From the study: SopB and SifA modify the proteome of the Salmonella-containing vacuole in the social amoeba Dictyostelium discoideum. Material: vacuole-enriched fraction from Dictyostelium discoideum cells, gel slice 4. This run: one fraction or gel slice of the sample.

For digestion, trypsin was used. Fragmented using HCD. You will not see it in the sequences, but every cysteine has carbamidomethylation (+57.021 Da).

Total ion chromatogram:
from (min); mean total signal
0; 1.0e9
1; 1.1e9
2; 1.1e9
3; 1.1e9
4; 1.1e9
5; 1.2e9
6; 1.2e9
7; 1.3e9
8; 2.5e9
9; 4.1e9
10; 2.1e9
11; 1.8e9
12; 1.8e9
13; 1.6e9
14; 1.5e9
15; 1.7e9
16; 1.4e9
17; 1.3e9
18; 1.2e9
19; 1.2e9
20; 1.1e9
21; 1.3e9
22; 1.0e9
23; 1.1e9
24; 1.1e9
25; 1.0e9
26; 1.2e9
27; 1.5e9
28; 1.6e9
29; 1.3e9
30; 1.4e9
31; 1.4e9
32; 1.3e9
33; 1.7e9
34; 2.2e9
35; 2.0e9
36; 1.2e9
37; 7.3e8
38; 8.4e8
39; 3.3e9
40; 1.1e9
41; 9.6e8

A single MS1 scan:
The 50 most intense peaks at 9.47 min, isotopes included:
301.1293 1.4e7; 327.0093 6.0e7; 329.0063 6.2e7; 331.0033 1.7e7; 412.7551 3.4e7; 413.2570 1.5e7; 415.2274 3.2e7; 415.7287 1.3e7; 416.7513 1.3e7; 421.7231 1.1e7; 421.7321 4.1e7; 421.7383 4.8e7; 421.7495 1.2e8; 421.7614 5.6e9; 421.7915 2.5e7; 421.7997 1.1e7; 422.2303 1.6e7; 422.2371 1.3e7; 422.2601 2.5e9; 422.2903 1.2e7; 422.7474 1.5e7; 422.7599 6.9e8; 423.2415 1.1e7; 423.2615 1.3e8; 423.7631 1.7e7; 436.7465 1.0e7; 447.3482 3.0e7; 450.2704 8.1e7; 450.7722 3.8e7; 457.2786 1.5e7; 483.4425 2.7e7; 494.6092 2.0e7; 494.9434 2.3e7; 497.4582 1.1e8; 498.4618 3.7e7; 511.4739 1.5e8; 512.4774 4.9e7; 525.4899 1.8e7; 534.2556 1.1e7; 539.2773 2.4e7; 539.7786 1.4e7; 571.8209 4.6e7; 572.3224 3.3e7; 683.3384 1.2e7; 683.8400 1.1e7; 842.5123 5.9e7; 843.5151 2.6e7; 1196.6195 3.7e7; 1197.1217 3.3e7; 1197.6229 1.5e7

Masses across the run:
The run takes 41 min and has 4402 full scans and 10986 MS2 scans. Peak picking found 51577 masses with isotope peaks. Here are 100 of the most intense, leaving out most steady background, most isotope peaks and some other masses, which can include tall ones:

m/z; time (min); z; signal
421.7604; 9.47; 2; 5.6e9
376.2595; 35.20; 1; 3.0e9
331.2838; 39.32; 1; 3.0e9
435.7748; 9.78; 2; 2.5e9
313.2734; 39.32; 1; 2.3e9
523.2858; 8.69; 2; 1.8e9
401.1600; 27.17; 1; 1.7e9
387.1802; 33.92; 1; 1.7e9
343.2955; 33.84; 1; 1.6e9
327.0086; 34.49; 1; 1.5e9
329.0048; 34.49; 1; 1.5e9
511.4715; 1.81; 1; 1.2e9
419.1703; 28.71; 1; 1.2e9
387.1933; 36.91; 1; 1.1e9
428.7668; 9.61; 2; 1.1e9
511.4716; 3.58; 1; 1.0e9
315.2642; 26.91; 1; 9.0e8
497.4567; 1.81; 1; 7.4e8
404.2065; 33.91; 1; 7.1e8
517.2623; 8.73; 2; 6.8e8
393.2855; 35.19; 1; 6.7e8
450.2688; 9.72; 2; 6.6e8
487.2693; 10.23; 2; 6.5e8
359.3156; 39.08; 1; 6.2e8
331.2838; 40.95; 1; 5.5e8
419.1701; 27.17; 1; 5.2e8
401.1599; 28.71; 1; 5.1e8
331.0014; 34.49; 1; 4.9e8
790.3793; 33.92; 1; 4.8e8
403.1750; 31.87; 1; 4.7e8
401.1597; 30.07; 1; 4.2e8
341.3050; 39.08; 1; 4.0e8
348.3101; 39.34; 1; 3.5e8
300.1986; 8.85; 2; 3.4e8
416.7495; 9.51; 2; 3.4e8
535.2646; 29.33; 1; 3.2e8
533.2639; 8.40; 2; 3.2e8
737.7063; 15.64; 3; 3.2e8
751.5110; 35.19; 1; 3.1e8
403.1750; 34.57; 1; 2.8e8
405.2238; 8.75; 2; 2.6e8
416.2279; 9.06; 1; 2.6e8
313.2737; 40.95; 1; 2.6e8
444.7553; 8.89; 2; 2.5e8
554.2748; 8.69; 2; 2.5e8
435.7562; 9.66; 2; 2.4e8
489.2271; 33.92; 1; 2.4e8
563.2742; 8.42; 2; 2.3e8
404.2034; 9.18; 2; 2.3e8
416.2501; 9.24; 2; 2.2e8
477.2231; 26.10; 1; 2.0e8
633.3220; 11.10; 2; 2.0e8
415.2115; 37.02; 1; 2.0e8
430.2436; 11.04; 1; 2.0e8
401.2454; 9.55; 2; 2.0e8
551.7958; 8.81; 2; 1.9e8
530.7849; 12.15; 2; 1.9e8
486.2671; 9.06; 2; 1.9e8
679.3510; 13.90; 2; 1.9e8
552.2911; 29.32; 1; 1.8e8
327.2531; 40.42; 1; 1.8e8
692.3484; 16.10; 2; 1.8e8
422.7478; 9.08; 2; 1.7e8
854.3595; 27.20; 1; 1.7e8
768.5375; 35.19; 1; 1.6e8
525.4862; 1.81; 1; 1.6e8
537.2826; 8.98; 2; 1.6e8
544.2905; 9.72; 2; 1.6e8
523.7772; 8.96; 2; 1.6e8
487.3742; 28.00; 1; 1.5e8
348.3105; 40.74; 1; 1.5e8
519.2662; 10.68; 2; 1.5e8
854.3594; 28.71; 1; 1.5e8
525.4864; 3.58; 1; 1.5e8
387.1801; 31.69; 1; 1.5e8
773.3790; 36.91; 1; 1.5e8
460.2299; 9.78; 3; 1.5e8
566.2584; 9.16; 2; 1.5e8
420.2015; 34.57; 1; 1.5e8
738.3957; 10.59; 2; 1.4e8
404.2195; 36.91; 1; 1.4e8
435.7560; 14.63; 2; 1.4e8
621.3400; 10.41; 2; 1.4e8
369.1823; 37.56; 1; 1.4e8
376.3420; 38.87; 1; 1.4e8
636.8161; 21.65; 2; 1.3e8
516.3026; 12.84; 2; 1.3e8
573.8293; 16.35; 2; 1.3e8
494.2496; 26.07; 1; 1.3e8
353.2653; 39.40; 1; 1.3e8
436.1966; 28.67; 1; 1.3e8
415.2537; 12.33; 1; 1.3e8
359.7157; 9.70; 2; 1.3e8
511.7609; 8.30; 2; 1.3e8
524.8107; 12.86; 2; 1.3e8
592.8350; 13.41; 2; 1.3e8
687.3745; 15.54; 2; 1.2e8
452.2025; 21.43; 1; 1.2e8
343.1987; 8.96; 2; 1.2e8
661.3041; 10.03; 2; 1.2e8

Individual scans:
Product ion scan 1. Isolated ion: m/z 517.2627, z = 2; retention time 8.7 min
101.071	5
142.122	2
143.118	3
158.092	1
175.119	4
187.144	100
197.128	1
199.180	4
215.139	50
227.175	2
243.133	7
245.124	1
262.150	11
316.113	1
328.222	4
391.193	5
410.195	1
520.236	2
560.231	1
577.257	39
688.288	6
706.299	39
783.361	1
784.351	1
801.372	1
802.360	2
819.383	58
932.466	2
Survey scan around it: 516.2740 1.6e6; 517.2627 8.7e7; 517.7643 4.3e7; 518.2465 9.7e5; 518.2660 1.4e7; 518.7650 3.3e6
Fragment matches: 158.092 y(1)-NH3+, 175.119 y(1)+, 187.144 a(2)+, 197.128 b(2)-H2O+, 199.180 int(LL-CO), 215.139 b(2)+, 227.175 int(LL), 243.133 int(LE), 245.124 y(2)-NH3+, 262.150 y(2)+, 316.113 int(EGE), 328.222 b(3)+, 391.193 y(3)+, 410.195 y(7)++, 520.236 y(4)+, 560.231 y(5)-NH3+, 577.257 y(5)+, 688.288 y(6)-H2O+, 706.299 y(6)+, 801.372 y(7)-H2O+, 802.360 y(7)-NH3+, 819.383 y(7)+, 932.466 y(8)+
Peptide call: TLLEGEESR
Posterior probability: 99%
Not ruled out: none

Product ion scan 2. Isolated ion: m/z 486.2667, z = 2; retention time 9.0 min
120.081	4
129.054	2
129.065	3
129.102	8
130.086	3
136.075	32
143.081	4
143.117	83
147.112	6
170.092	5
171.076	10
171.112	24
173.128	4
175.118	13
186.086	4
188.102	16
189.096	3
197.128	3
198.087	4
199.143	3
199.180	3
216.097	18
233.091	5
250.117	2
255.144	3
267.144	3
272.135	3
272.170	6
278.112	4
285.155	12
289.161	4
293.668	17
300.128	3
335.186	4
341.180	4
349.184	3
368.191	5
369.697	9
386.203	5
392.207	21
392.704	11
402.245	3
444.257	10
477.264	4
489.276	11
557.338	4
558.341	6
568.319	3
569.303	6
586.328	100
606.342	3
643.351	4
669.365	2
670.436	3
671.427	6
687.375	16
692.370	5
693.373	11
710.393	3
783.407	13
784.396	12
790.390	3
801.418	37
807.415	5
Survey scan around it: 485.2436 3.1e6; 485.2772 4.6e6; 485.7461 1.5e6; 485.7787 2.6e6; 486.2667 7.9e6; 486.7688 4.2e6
Fragment matches: 143.117 a(2)+, 171.112 b(2)+, 175.118 y(1)+, 188.102 int(NT-CO), 198.087 int(NT-H2O), 216.097 int(NT), 267.144 b(3)-H2O+, 272.135 y(2)-NH3+, 285.155 b(3)+, 289.161 y(2)+, 293.668 y(5)++, 335.186 y(6)-H2O++, 368.191 b(4)-H2O+, 386.203 b(4)+, 392.207 y(7)-H2O++, 392.704 y(7)-NH3++, 402.245 y(3)+, 477.264 prec-H2O++, 489.276 y(4)+, 568.319 y(5)-H2O+, 569.303 y(5)-NH3+, 586.328 y(5)+, 669.365 y(6)-H2O+, 687.375 y(6)+, 783.407 y(7)-H2O+, 784.396 y(7)-NH3+, 801.418 y(7)+
Peptide call: GINTPSLNR
Posterior probability: 99%
Not ruled out: none

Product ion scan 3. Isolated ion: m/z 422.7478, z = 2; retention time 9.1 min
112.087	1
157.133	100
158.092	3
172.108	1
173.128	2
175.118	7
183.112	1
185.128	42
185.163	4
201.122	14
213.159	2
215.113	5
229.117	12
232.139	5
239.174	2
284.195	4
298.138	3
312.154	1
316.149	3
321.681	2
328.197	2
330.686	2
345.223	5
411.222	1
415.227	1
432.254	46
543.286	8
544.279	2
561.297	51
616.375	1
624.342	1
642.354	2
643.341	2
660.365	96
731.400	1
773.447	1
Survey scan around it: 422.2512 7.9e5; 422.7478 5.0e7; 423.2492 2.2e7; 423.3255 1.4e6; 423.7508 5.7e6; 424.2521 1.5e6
Fragment matches: 112.087 imm R-NH3, 157.133 a(2)+, 158.092 y(1)-NH3+, 173.128 int(SI-CO), 175.118 y(1)+, 183.112 int(SI-H2O), 185.128 b(2)+, 185.163 int(IV-CO), 201.122 int(SI), 213.159 int(IV), 215.113 y(2)-NH3+, 229.117 int(VE), 232.139 y(2)+, 284.195 b(3)+, 298.138 int(VES-H2O), 316.149 int(VES), 321.681 y(6)-H2O++, 328.197 y(3)-NH3+, 330.686 y(6)++, 345.223 y(3)+, 415.227 y(4)-NH3+, 432.254 y(4)+, 543.286 y(5)-H2O+, 561.297 y(5)+, 642.354 y(6)-H2O+, 643.341 y(6)-NH3+, 660.365 y(6)+, 773.447 y(7)+
Peptide call: AIVESIGR
Posterior probability: 99%
Not ruled out: none

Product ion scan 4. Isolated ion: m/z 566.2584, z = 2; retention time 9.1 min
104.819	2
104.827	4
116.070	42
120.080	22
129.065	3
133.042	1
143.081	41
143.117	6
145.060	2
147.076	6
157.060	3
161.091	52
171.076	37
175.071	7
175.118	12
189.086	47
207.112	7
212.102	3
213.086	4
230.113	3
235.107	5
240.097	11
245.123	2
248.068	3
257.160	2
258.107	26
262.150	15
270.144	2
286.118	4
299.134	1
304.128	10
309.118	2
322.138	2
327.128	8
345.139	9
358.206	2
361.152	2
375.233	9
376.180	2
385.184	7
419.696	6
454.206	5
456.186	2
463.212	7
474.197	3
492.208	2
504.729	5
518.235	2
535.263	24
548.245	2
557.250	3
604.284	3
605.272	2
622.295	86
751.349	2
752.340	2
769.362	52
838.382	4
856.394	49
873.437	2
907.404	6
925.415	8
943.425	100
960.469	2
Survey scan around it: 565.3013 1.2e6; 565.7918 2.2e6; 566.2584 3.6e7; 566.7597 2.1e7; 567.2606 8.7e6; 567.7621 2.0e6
Fragment matches: 120.080 imm F, 133.042 imm C(cam), 147.076 int(SS-CO), 157.060 int(SS-H2O), 161.091 a(2)+, 171.076 b(2)-H2O+, 175.071 int(SS), 175.118 y(1)+, 189.086 b(2)+, 207.112 int(SF-CO), 235.107 int(SF), 245.123 y(2)-NH3+, 248.068 int(SC), 258.107 b(3)-H2O+, 262.150 y(2)+, 304.128 int(SSF-H2O), 322.138 int(SSF), 345.139 b(4)-H2O+, 358.206 y(3)-NH3+, 361.152 int(SCL), 375.233 y(3)+, 376.180 y(6)-H2O++, 385.184 y(6)++, 419.696 y(7)-H2O++, 463.212 y(8)-H2O++, 492.208 b(5)-H2O+, 518.235 y(4)-NH3+, 535.263 y(4)+, 557.250 prec-H2O++, 604.284 y(5)-H2O+, 605.272 y(5)-NH3+, 622.295 y(5)+, 751.349 y(6)-H2O+, 752.340 y(6)-NH3+, 769.362 y(6)+, 838.382 y(7)-H2O+, 856.394 y(7)+, 925.415 y(8)-H2O+, 943.425 y(8)+
Peptide call: STSSFSCLSR
Posterior probability: 99%
Not ruled out: none

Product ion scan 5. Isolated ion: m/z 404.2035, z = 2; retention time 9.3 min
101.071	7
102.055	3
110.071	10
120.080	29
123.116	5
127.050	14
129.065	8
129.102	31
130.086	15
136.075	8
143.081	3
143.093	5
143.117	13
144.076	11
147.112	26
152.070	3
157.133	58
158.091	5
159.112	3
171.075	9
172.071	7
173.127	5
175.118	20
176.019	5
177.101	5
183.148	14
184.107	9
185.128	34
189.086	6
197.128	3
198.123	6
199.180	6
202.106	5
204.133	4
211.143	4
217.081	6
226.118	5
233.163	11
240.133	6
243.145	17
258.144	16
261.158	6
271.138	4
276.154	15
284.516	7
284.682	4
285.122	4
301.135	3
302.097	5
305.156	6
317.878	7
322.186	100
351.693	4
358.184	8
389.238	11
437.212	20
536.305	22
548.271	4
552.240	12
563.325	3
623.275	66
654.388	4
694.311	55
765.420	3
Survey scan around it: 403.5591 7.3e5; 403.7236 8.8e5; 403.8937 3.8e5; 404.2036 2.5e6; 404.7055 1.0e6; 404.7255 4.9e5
Fragment matches: 120.080 imm F, 143.081 int(AA), 157.133 a(2)+, 158.091 y(1)-NH3+, 175.118 y(1)+, 185.128 b(2)+, 302.097 int(ADD), 305.156 y(2)-NH3+, 322.186 y(2)+, 437.212 y(3)+, 552.240 y(4)+, 623.275 y(5)+, 694.311 y(6)+
Peptide call: LAADDFR
Posterior probability: 99%
Not ruled out: none

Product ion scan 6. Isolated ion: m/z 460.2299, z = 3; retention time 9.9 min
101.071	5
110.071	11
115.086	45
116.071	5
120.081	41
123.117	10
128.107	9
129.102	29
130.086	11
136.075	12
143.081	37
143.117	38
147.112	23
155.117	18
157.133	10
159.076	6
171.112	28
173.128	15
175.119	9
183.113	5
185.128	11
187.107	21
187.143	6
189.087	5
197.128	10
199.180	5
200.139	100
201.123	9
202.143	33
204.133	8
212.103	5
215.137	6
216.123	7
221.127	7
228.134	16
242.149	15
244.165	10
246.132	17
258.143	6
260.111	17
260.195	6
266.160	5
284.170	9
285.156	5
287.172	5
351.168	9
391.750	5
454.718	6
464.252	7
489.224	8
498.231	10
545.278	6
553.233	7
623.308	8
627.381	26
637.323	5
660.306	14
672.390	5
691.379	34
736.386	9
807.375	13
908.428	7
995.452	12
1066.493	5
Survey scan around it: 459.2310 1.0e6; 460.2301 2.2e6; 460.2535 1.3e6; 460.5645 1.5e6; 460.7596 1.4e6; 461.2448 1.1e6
Fragment matches: 110.071 imm H, 115.086 a(2)+, 120.081 imm F, 129.102 y(1)-H2O+, 130.086 y(1)-NH3+, 143.081 b(2)+, 147.112 y(1)+, 216.123 y(3)++, 242.149 b(3)+, 266.160 y(2)-H2O+, 284.170 y(2)+, 454.718 y(7)++, 489.224 y(8)-H2O++, 498.231 y(8)++, 545.278 y(4)+, 660.306 y(5)+, 807.375 y(6)+, 908.428 y(7)+, 995.452 y(8)+, 1066.493 y(9)+
Peptide call: AAVAASTFDNFHK
Posterior probability: 99%
Not ruled out: none

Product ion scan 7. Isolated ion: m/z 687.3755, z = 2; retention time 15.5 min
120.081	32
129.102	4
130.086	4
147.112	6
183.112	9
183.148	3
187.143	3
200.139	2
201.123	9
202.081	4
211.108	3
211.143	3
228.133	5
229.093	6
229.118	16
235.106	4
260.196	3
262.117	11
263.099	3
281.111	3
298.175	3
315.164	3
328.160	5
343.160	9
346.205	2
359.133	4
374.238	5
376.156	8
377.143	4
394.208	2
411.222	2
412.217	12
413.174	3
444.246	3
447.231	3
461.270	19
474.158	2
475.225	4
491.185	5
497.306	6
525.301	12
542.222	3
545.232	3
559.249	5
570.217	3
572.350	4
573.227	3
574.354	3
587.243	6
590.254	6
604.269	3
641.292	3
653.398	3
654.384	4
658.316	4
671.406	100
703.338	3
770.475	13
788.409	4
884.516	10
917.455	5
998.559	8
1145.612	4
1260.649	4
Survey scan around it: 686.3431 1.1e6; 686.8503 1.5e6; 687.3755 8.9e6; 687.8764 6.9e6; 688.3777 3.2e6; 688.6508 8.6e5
Fragment matches: 120.081 imm F, 129.102 y(1)-H2O+, 130.086 y(1)-NH3+, 147.112 y(1)+, 183.148 int(PI-CO), 200.139 int(NI-CO), 201.123 a(2)+, 202.081 int(SN), 211.108 b(2)-H2O+, 211.143 int(PI), 228.133 int(NI), 229.093 int(NN), 229.118 b(2)+, 260.196 y(2)+, 262.117 int(FN), 298.175 int(PIS), 315.164 int(ISN), 328.160 int(NNV), 374.238 y(3)+, 377.143 int(DFN), 412.217 int(PISN), 444.246 y(4)-NH3+, 461.270 y(4)+, 475.225 int(FNNV), 491.185 int(DFNN), 525.301 int(PISNI), 574.354 y(5)+, 587.243 b(5)-NH3+, 604.269 b(5)+, 653.398 y(6)-H2O+, 654.384 y(6)-NH3+, 671.406 y(6)+, 703.338 b(6)+, 770.475 y(7)+, 884.516 y(8)+, 998.559 y(9)+, 1260.649 y(11)+
Peptide call: IDFNNVPISNIK
Posterior probability: 99%
Not ruled out: none

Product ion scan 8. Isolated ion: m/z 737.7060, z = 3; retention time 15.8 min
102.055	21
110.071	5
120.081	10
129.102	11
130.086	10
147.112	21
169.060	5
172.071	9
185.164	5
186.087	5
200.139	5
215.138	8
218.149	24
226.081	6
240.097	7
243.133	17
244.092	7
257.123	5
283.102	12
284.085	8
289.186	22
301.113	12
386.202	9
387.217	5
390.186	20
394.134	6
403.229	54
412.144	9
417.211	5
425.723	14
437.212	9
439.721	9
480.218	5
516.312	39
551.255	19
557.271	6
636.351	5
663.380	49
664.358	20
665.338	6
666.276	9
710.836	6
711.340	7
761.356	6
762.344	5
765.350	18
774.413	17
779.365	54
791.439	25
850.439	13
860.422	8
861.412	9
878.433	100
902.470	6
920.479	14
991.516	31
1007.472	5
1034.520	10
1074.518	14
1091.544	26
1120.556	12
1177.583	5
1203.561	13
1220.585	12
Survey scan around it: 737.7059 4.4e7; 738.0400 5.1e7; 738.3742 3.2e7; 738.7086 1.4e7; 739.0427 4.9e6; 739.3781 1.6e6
Fragment matches: 102.055 imm E, 110.071 imm H, 120.081 imm F, 129.102 y(1)-H2O+, 130.086 y(1)-NH3+, 147.112 y(1)+, 172.071 int(GN), 186.087 int(NA), 200.139 y(2)-H2O+, 215.138 int(LE-CO), 218.149 y(2)+, 226.081 int(NE-H2O), 243.133 int(LE), 244.092 int(NE), 257.123 int(NAA), 283.102 int(EGN-H2O), 289.186 y(3)+, 301.113 int(EGN), 386.202 y(4)-NH3+, 390.186 b(7)++, 403.229 y(4)+, 437.212 b(4)+, 439.721 b(8)++, 480.218 int(HNID), 516.312 y(5)+, 551.255 b(5)+, 663.380 y(6)+, 710.836 b(13)++, 711.340 b(13)++ isotope, 761.356 b(7)-H2O+, 762.344 b(7)-NH3+, 774.413 y(7)-NH3+, 779.365 b(7)+, 791.439 y(7)+, 850.439 a(8)+, 860.422 b(8)-H2O+, 861.412 b(8)-NH3+, 878.433 b(8)+, 902.470 y(8)-H2O+, 920.479 y(8)+, 991.516 b(9)+, 1034.520 y(9)+, 1074.518 y(10)-NH3+, 1091.544 y(10)+, 1120.556 b(10)+, 1177.583 b(11)+, 1203.561 y(11)-NH3+, 1220.585 y(11)+
Peptide call: LGEHNIDVLEGNEQFINAAK
Posterior probability: 99%
Not ruled out: none

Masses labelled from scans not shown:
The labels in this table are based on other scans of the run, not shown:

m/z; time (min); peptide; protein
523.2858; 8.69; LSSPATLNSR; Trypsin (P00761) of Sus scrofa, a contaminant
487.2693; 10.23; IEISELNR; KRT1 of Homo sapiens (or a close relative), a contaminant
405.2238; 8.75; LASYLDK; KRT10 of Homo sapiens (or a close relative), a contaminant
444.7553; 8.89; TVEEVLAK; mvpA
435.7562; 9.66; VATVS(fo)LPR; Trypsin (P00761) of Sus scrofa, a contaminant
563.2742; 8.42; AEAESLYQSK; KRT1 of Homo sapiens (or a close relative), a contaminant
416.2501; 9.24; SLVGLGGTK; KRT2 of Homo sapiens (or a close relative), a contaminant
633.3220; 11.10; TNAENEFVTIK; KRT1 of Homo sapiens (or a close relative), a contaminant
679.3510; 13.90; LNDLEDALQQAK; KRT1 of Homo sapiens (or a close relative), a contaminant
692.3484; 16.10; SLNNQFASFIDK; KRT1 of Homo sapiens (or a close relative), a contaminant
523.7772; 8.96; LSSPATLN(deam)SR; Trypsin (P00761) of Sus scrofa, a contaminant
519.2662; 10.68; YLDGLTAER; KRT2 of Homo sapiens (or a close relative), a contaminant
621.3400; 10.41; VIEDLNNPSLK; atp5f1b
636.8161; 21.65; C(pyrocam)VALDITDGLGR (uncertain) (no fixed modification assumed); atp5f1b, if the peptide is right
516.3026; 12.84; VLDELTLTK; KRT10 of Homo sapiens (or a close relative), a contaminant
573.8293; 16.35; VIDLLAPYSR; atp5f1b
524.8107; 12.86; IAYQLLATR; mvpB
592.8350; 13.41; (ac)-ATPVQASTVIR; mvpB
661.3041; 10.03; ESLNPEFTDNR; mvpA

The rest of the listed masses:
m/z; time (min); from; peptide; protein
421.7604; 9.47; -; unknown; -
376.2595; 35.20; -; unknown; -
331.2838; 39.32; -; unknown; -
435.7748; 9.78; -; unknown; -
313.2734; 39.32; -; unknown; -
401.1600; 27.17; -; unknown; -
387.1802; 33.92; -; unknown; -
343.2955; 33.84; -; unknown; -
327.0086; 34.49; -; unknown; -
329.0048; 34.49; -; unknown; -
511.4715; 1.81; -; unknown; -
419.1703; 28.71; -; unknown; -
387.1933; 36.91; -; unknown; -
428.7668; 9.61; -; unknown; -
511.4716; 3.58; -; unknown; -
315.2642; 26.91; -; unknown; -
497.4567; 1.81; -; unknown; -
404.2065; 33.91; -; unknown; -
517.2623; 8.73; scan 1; TLLEGEESR; KRT1 of Homo sapiens (or a close relative), a contaminant
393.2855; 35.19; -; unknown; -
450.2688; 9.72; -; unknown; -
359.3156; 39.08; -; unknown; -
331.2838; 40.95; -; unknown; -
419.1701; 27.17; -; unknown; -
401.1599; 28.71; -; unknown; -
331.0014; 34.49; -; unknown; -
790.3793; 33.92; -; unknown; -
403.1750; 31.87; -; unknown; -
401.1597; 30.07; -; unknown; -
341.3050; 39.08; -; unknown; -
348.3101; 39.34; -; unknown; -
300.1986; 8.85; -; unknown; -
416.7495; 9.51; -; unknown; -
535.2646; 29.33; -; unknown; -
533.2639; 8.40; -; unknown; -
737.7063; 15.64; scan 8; LGEHNIDVLEGNEQFINAAK; Trypsin (P00761) of Sus scrofa, a contaminant
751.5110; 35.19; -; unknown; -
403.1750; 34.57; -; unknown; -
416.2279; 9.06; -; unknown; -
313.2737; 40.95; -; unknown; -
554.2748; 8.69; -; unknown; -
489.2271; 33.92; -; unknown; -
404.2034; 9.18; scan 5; LAADDFR; KRT10 of Homo sapiens (or a close relative), a contaminant
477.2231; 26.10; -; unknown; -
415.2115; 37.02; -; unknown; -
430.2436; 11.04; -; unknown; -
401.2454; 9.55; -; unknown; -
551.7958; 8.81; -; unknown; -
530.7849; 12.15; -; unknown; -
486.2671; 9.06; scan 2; GINTPSLNR; vatA
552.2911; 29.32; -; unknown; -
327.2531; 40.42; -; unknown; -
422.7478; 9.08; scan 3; AIVESIGR; mvpA
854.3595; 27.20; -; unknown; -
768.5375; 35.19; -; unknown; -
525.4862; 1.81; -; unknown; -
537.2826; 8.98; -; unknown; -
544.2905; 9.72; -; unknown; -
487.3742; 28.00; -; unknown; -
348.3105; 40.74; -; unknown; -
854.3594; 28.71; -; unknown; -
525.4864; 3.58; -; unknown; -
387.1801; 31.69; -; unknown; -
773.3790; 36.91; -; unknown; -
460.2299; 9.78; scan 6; AAVAASTFDNFHK; mvpB
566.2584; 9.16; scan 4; STSSFSCLSR; KRT2 of Homo sapiens (or a close relative), a contaminant
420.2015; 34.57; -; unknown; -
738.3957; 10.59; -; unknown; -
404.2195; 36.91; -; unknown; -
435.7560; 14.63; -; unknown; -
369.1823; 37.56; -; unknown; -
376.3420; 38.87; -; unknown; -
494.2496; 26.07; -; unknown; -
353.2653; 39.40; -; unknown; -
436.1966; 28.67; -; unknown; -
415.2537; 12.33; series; probably a PEG-type polymer or detergent, one of a series 44.026 Da apart in neutral mass; -
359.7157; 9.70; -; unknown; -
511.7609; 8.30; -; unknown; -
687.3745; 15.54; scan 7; IDFNNVPISNIK; atp5f1b
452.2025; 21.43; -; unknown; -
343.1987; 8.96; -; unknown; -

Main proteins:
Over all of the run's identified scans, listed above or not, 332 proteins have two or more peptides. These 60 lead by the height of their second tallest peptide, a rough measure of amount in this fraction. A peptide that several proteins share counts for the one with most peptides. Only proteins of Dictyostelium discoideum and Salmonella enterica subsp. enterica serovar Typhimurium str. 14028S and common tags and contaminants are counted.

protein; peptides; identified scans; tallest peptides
Keratin, type II cytoskeletal 1 (KRT1, P04264, Homo sapiens), a common contaminant; 37; 112; 6.8e8 6.5e8 2.3e8
Trypsin (P00761, Sus scrofa), a common contaminant; 12; 29; 1.8e9 3.2e8 2.4e8
Keratin, type I cytoskeletal 10 (KRT10, P13645, Homo sapiens), a common contaminant; 23; 46; 2.6e8 2.3e8 1.3e8
Keratin, type II cytoskeletal 2 epidermal (KRT2, P35908, Homo sapiens), a common contaminant; 28; 65; 3.2e8 2.2e8 2.0e8
Major vault protein alpha (mvpA, P34118); 44; 84; 2.5e8 1.7e8 1.2e8
ATP synthase F(1) complex catalytic subunit beta, mitochondrial (atp5f1b, Q55CS9); 32; 87; 1.7e8 1.4e8 1.3e8
Major vault protein beta (mvpB, P54659); 42; 112; 1.5e8 1.3e8 1.3e8
V-type proton ATPase catalytic subunit A (vatA, P54647); 24; 38; 1.9e8 1.3e8 1.2e8
Keratin, type I cytoskeletal 9 (KRT9, P35527, Homo sapiens), a common contaminant; 21; 48; 1.2e8 1.1e8 8.9e7
Luminal-binding protein 2 (bip2, Q8T869); 32; 74; 1.1e8 7.2e7 6.2e7
Elongation factor 1-alpha (eef1a1, P0CT31); 9; 14; 9.9e7 6.4e7 5.5e7
Dihydrolipoyllysine-residue acetyltransferase component of pyruvate dehydrogenase complex, mitochondrial (pdhC, P36413); 16; 26; 7.9e7 5.7e7 3.7e7
Protein DD3-3 (DD3-3, Q58A42); 17; 35; 6.4e7 5.5e7 3.0e7
Probable aconitate hydratase, mitochondrial (aco2, Q54XS2); 27; 41; 6.7e7 5.4e7 5.1e7
formate--tetrahydrofolate ligase (fthS, Q54G53); 26; 32; 5.7e7 5.1e7 2.7e7
Heat shock 70 kDa protein, mitochondrial (mhsp70, Q8I0H7); 26; 51; 1.1e8 4.7e7 3.9e7
Polyadenylate-binding protein 1-A (pabpc1A, Q54BM2); 14; 27; 3.6e7 3.0e7 2.9e7
propionyl-CoA carboxylase (pccA, Q553S7); 20; 27; 3.4e7 2.7e7 2.4e7
Aldehyde dehydrogenase (DDB_G0276305, Q551V0); 15; 17; 3.3e7 2.7e7 2.7e7
Contact site A protein (csaA, P08796); 6; 12; 3.5e7 2.4e7 1.5e7
Major actin (act1, P07830) (or a close relative); 9; 9; 4.0e7 2.4e7 2.2e7
Heat shock cognate 70 kDa protein 1 (hspB, P36415); 19; 24; 3.0e7 2.2e7 1.1e7
Vesicle-fusing ATPase (nsfA, Q75JI3); 18; 22; 2.7e7 2.0e7 1.5e7
Uncharacterized protein (DDB_G0293724, Q54BI8); 17; 22; 2.6e7 1.8e7 1.7e7
Vacuolin-A (vacA, O15706); 18; 21; 1.9e7 1.8e7 1.5e7
Ribosomal protein L1 family protein (DDB_G0267850, Q55G29); 18; 22; 1.8e7 1.7e7 1.3e7
Acyl-coenzyme A oxidase (DDB_G0277477, Q8MMS1); 16; 19; 1.6e7 1.6e7 9.0e6
Probable ATP-dependent RNA helicase ddx3 (ddx3, Q54QS3); 15; 18; 2.6e7 1.6e7 8.6e6
Transketolase (tkt-1, Q556J0); 10; 12; 1.8e7 1.6e7 9.5e6
Probable ATP-citrate synthase (acly, Q54YA0); 13; 19; 4.1e7 1.5e7 8.0e6
Succinate dehydrogenase [ubiquinone] flavoprotein subunit, mitochondrial (sdhA, Q9U3X4); 10; 14; 2.1e7 1.5e7 1.4e7
AAA ATPase domain-containing protein (DD8-14, Q58A41); 15; 18; 2.1e7 1.4e7 8.7e6
Chaperonin GroEL (groEL, P0A1D3, Salmonella typhimurium); 13; 15; 2.1e7 1.4e7 1.2e7
protein-histidine N-methyltransferase (cnrI, Q55D68); 12; 14; 2.2e7 1.4e7 1.2e7
Crystal protein (cryS, P21837); 10; 12; 1.9e7 1.4e7 1.3e7
Vacuolar proton translocating ATPase 100 kDa subunit (vatM, Q54E04); 17; 26; 1.9e7 1.3e7 1.1e7
Dolichyl-diphosphooligosaccharide--protein glycosyltransferase subunit swp1 (swp1, Q54HG9); 13; 21; 1.8e7 1.3e7 1.1e7
Putative bifunctional amine oxidase DDB_G0291301 (DDB_G0291301, Q54EW2); 13; 14; 1.4e7 1.3e7 1.0e7
LIM-type zinc finger-containing protein (DDB_G0290575, Q54FV6); 11; 12; 1.5e7 1.3e7 1.0e7
Lysosome membrane protein 2-B (lmpB, Q9BKJ9); 8; 9; 1.4e7 1.2e7 5.4e6
Myosin-2 heavy chain (mhcA, P08799); 34; 38; 3.0e7 1.1e7 9.0e6
Probable ATP-dependent RNA helicase ddx18 (ddx18, Q54S03); 19; 22; 1.5e7 1.1e7 7.2e6
Endoplasmin homolog (grp94, Q9NKX1); 20; 21; 1.5e7 1.1e7 8.5e6
Uncharacterized protein (DDB_G0268236, Q55F70); 11; 16; 2.1e7 1.1e7 1.1e7
Alkyldihydroxyacetonephosphate synthase (eapA, O96759); 11; 12; 1.3e7 1.1e7 9.2e6
Glutamate dehydrogenase 2 (glud2, Q54VI3); 17; 20; 1.4e7 1.0e7 5.5e6
Eukaryotic translation initiation factor 3 subunit L (eif3L, Q86LA2); 10; 12; 1.3e7 1.0e7 1.0e7
Heat shock cognate 90 kDa protein (hspD, P54651); 9; 10; 1.5e7 1.0e7 8.1e6
Large ribosomal subunit protein uL10 (rplp0, P22685); 5; 5; 2.6e7 1.0e7 6.9e6
Eukaryotic translation initiation factor 3 subunit B (eif3B, Q54QW1); 9; 13; 2.6e7 9.6e6 5.9e6
Probable arginine--tRNA ligase, cytoplasmic (argS1, Q558Z0); 11; 11; 1.3e7 9.4e6 7.3e6
Pumilio RNA-binding region-containing protein (DDB_G0288551, Q54IS5); 13; 13; 1.7e7 9.2e6 8.7e6
Putative uncharacterized protein DDB_G0284097 (DDB_G0284097, Q54Q48); 6; 7; 2.1e7 9.2e6 7.8e6
ATP synthase subunit alpha, mitochondrial (atp1, Q9XPJ9); 8; 9; 9.9e6 8.8e6 5.7e6
Uncharacterized protein (DDB_G0281909, Q54T96); 15; 15; 1.0e7 8.4e6 6.4e6
Methylcrotonoyl-CoA carboxylase subunit alpha, mitochondrial (mccA, Q54KE6); 14; 15; 1.2e7 8.3e6 7.9e6
Gamete and mating-type specific protein A (gmsA, Q54ME1); 7; 7; 1.0e7 8.3e6 6.2e6
Uncharacterized protein (DDB_G0289469, Q54HG8); 13; 13; 2.4e7 8.2e6 7.2e6
Eukaryotic translation initiation factor 3 subunit D (eif3d, Q554U9); 10; 11; 8.3e6 8.2e6 2.4e6
RRM domain-containing protein (DDB_G0275365, Q553T2); 7; 7; 9.5e6 8.2e6 6.7e6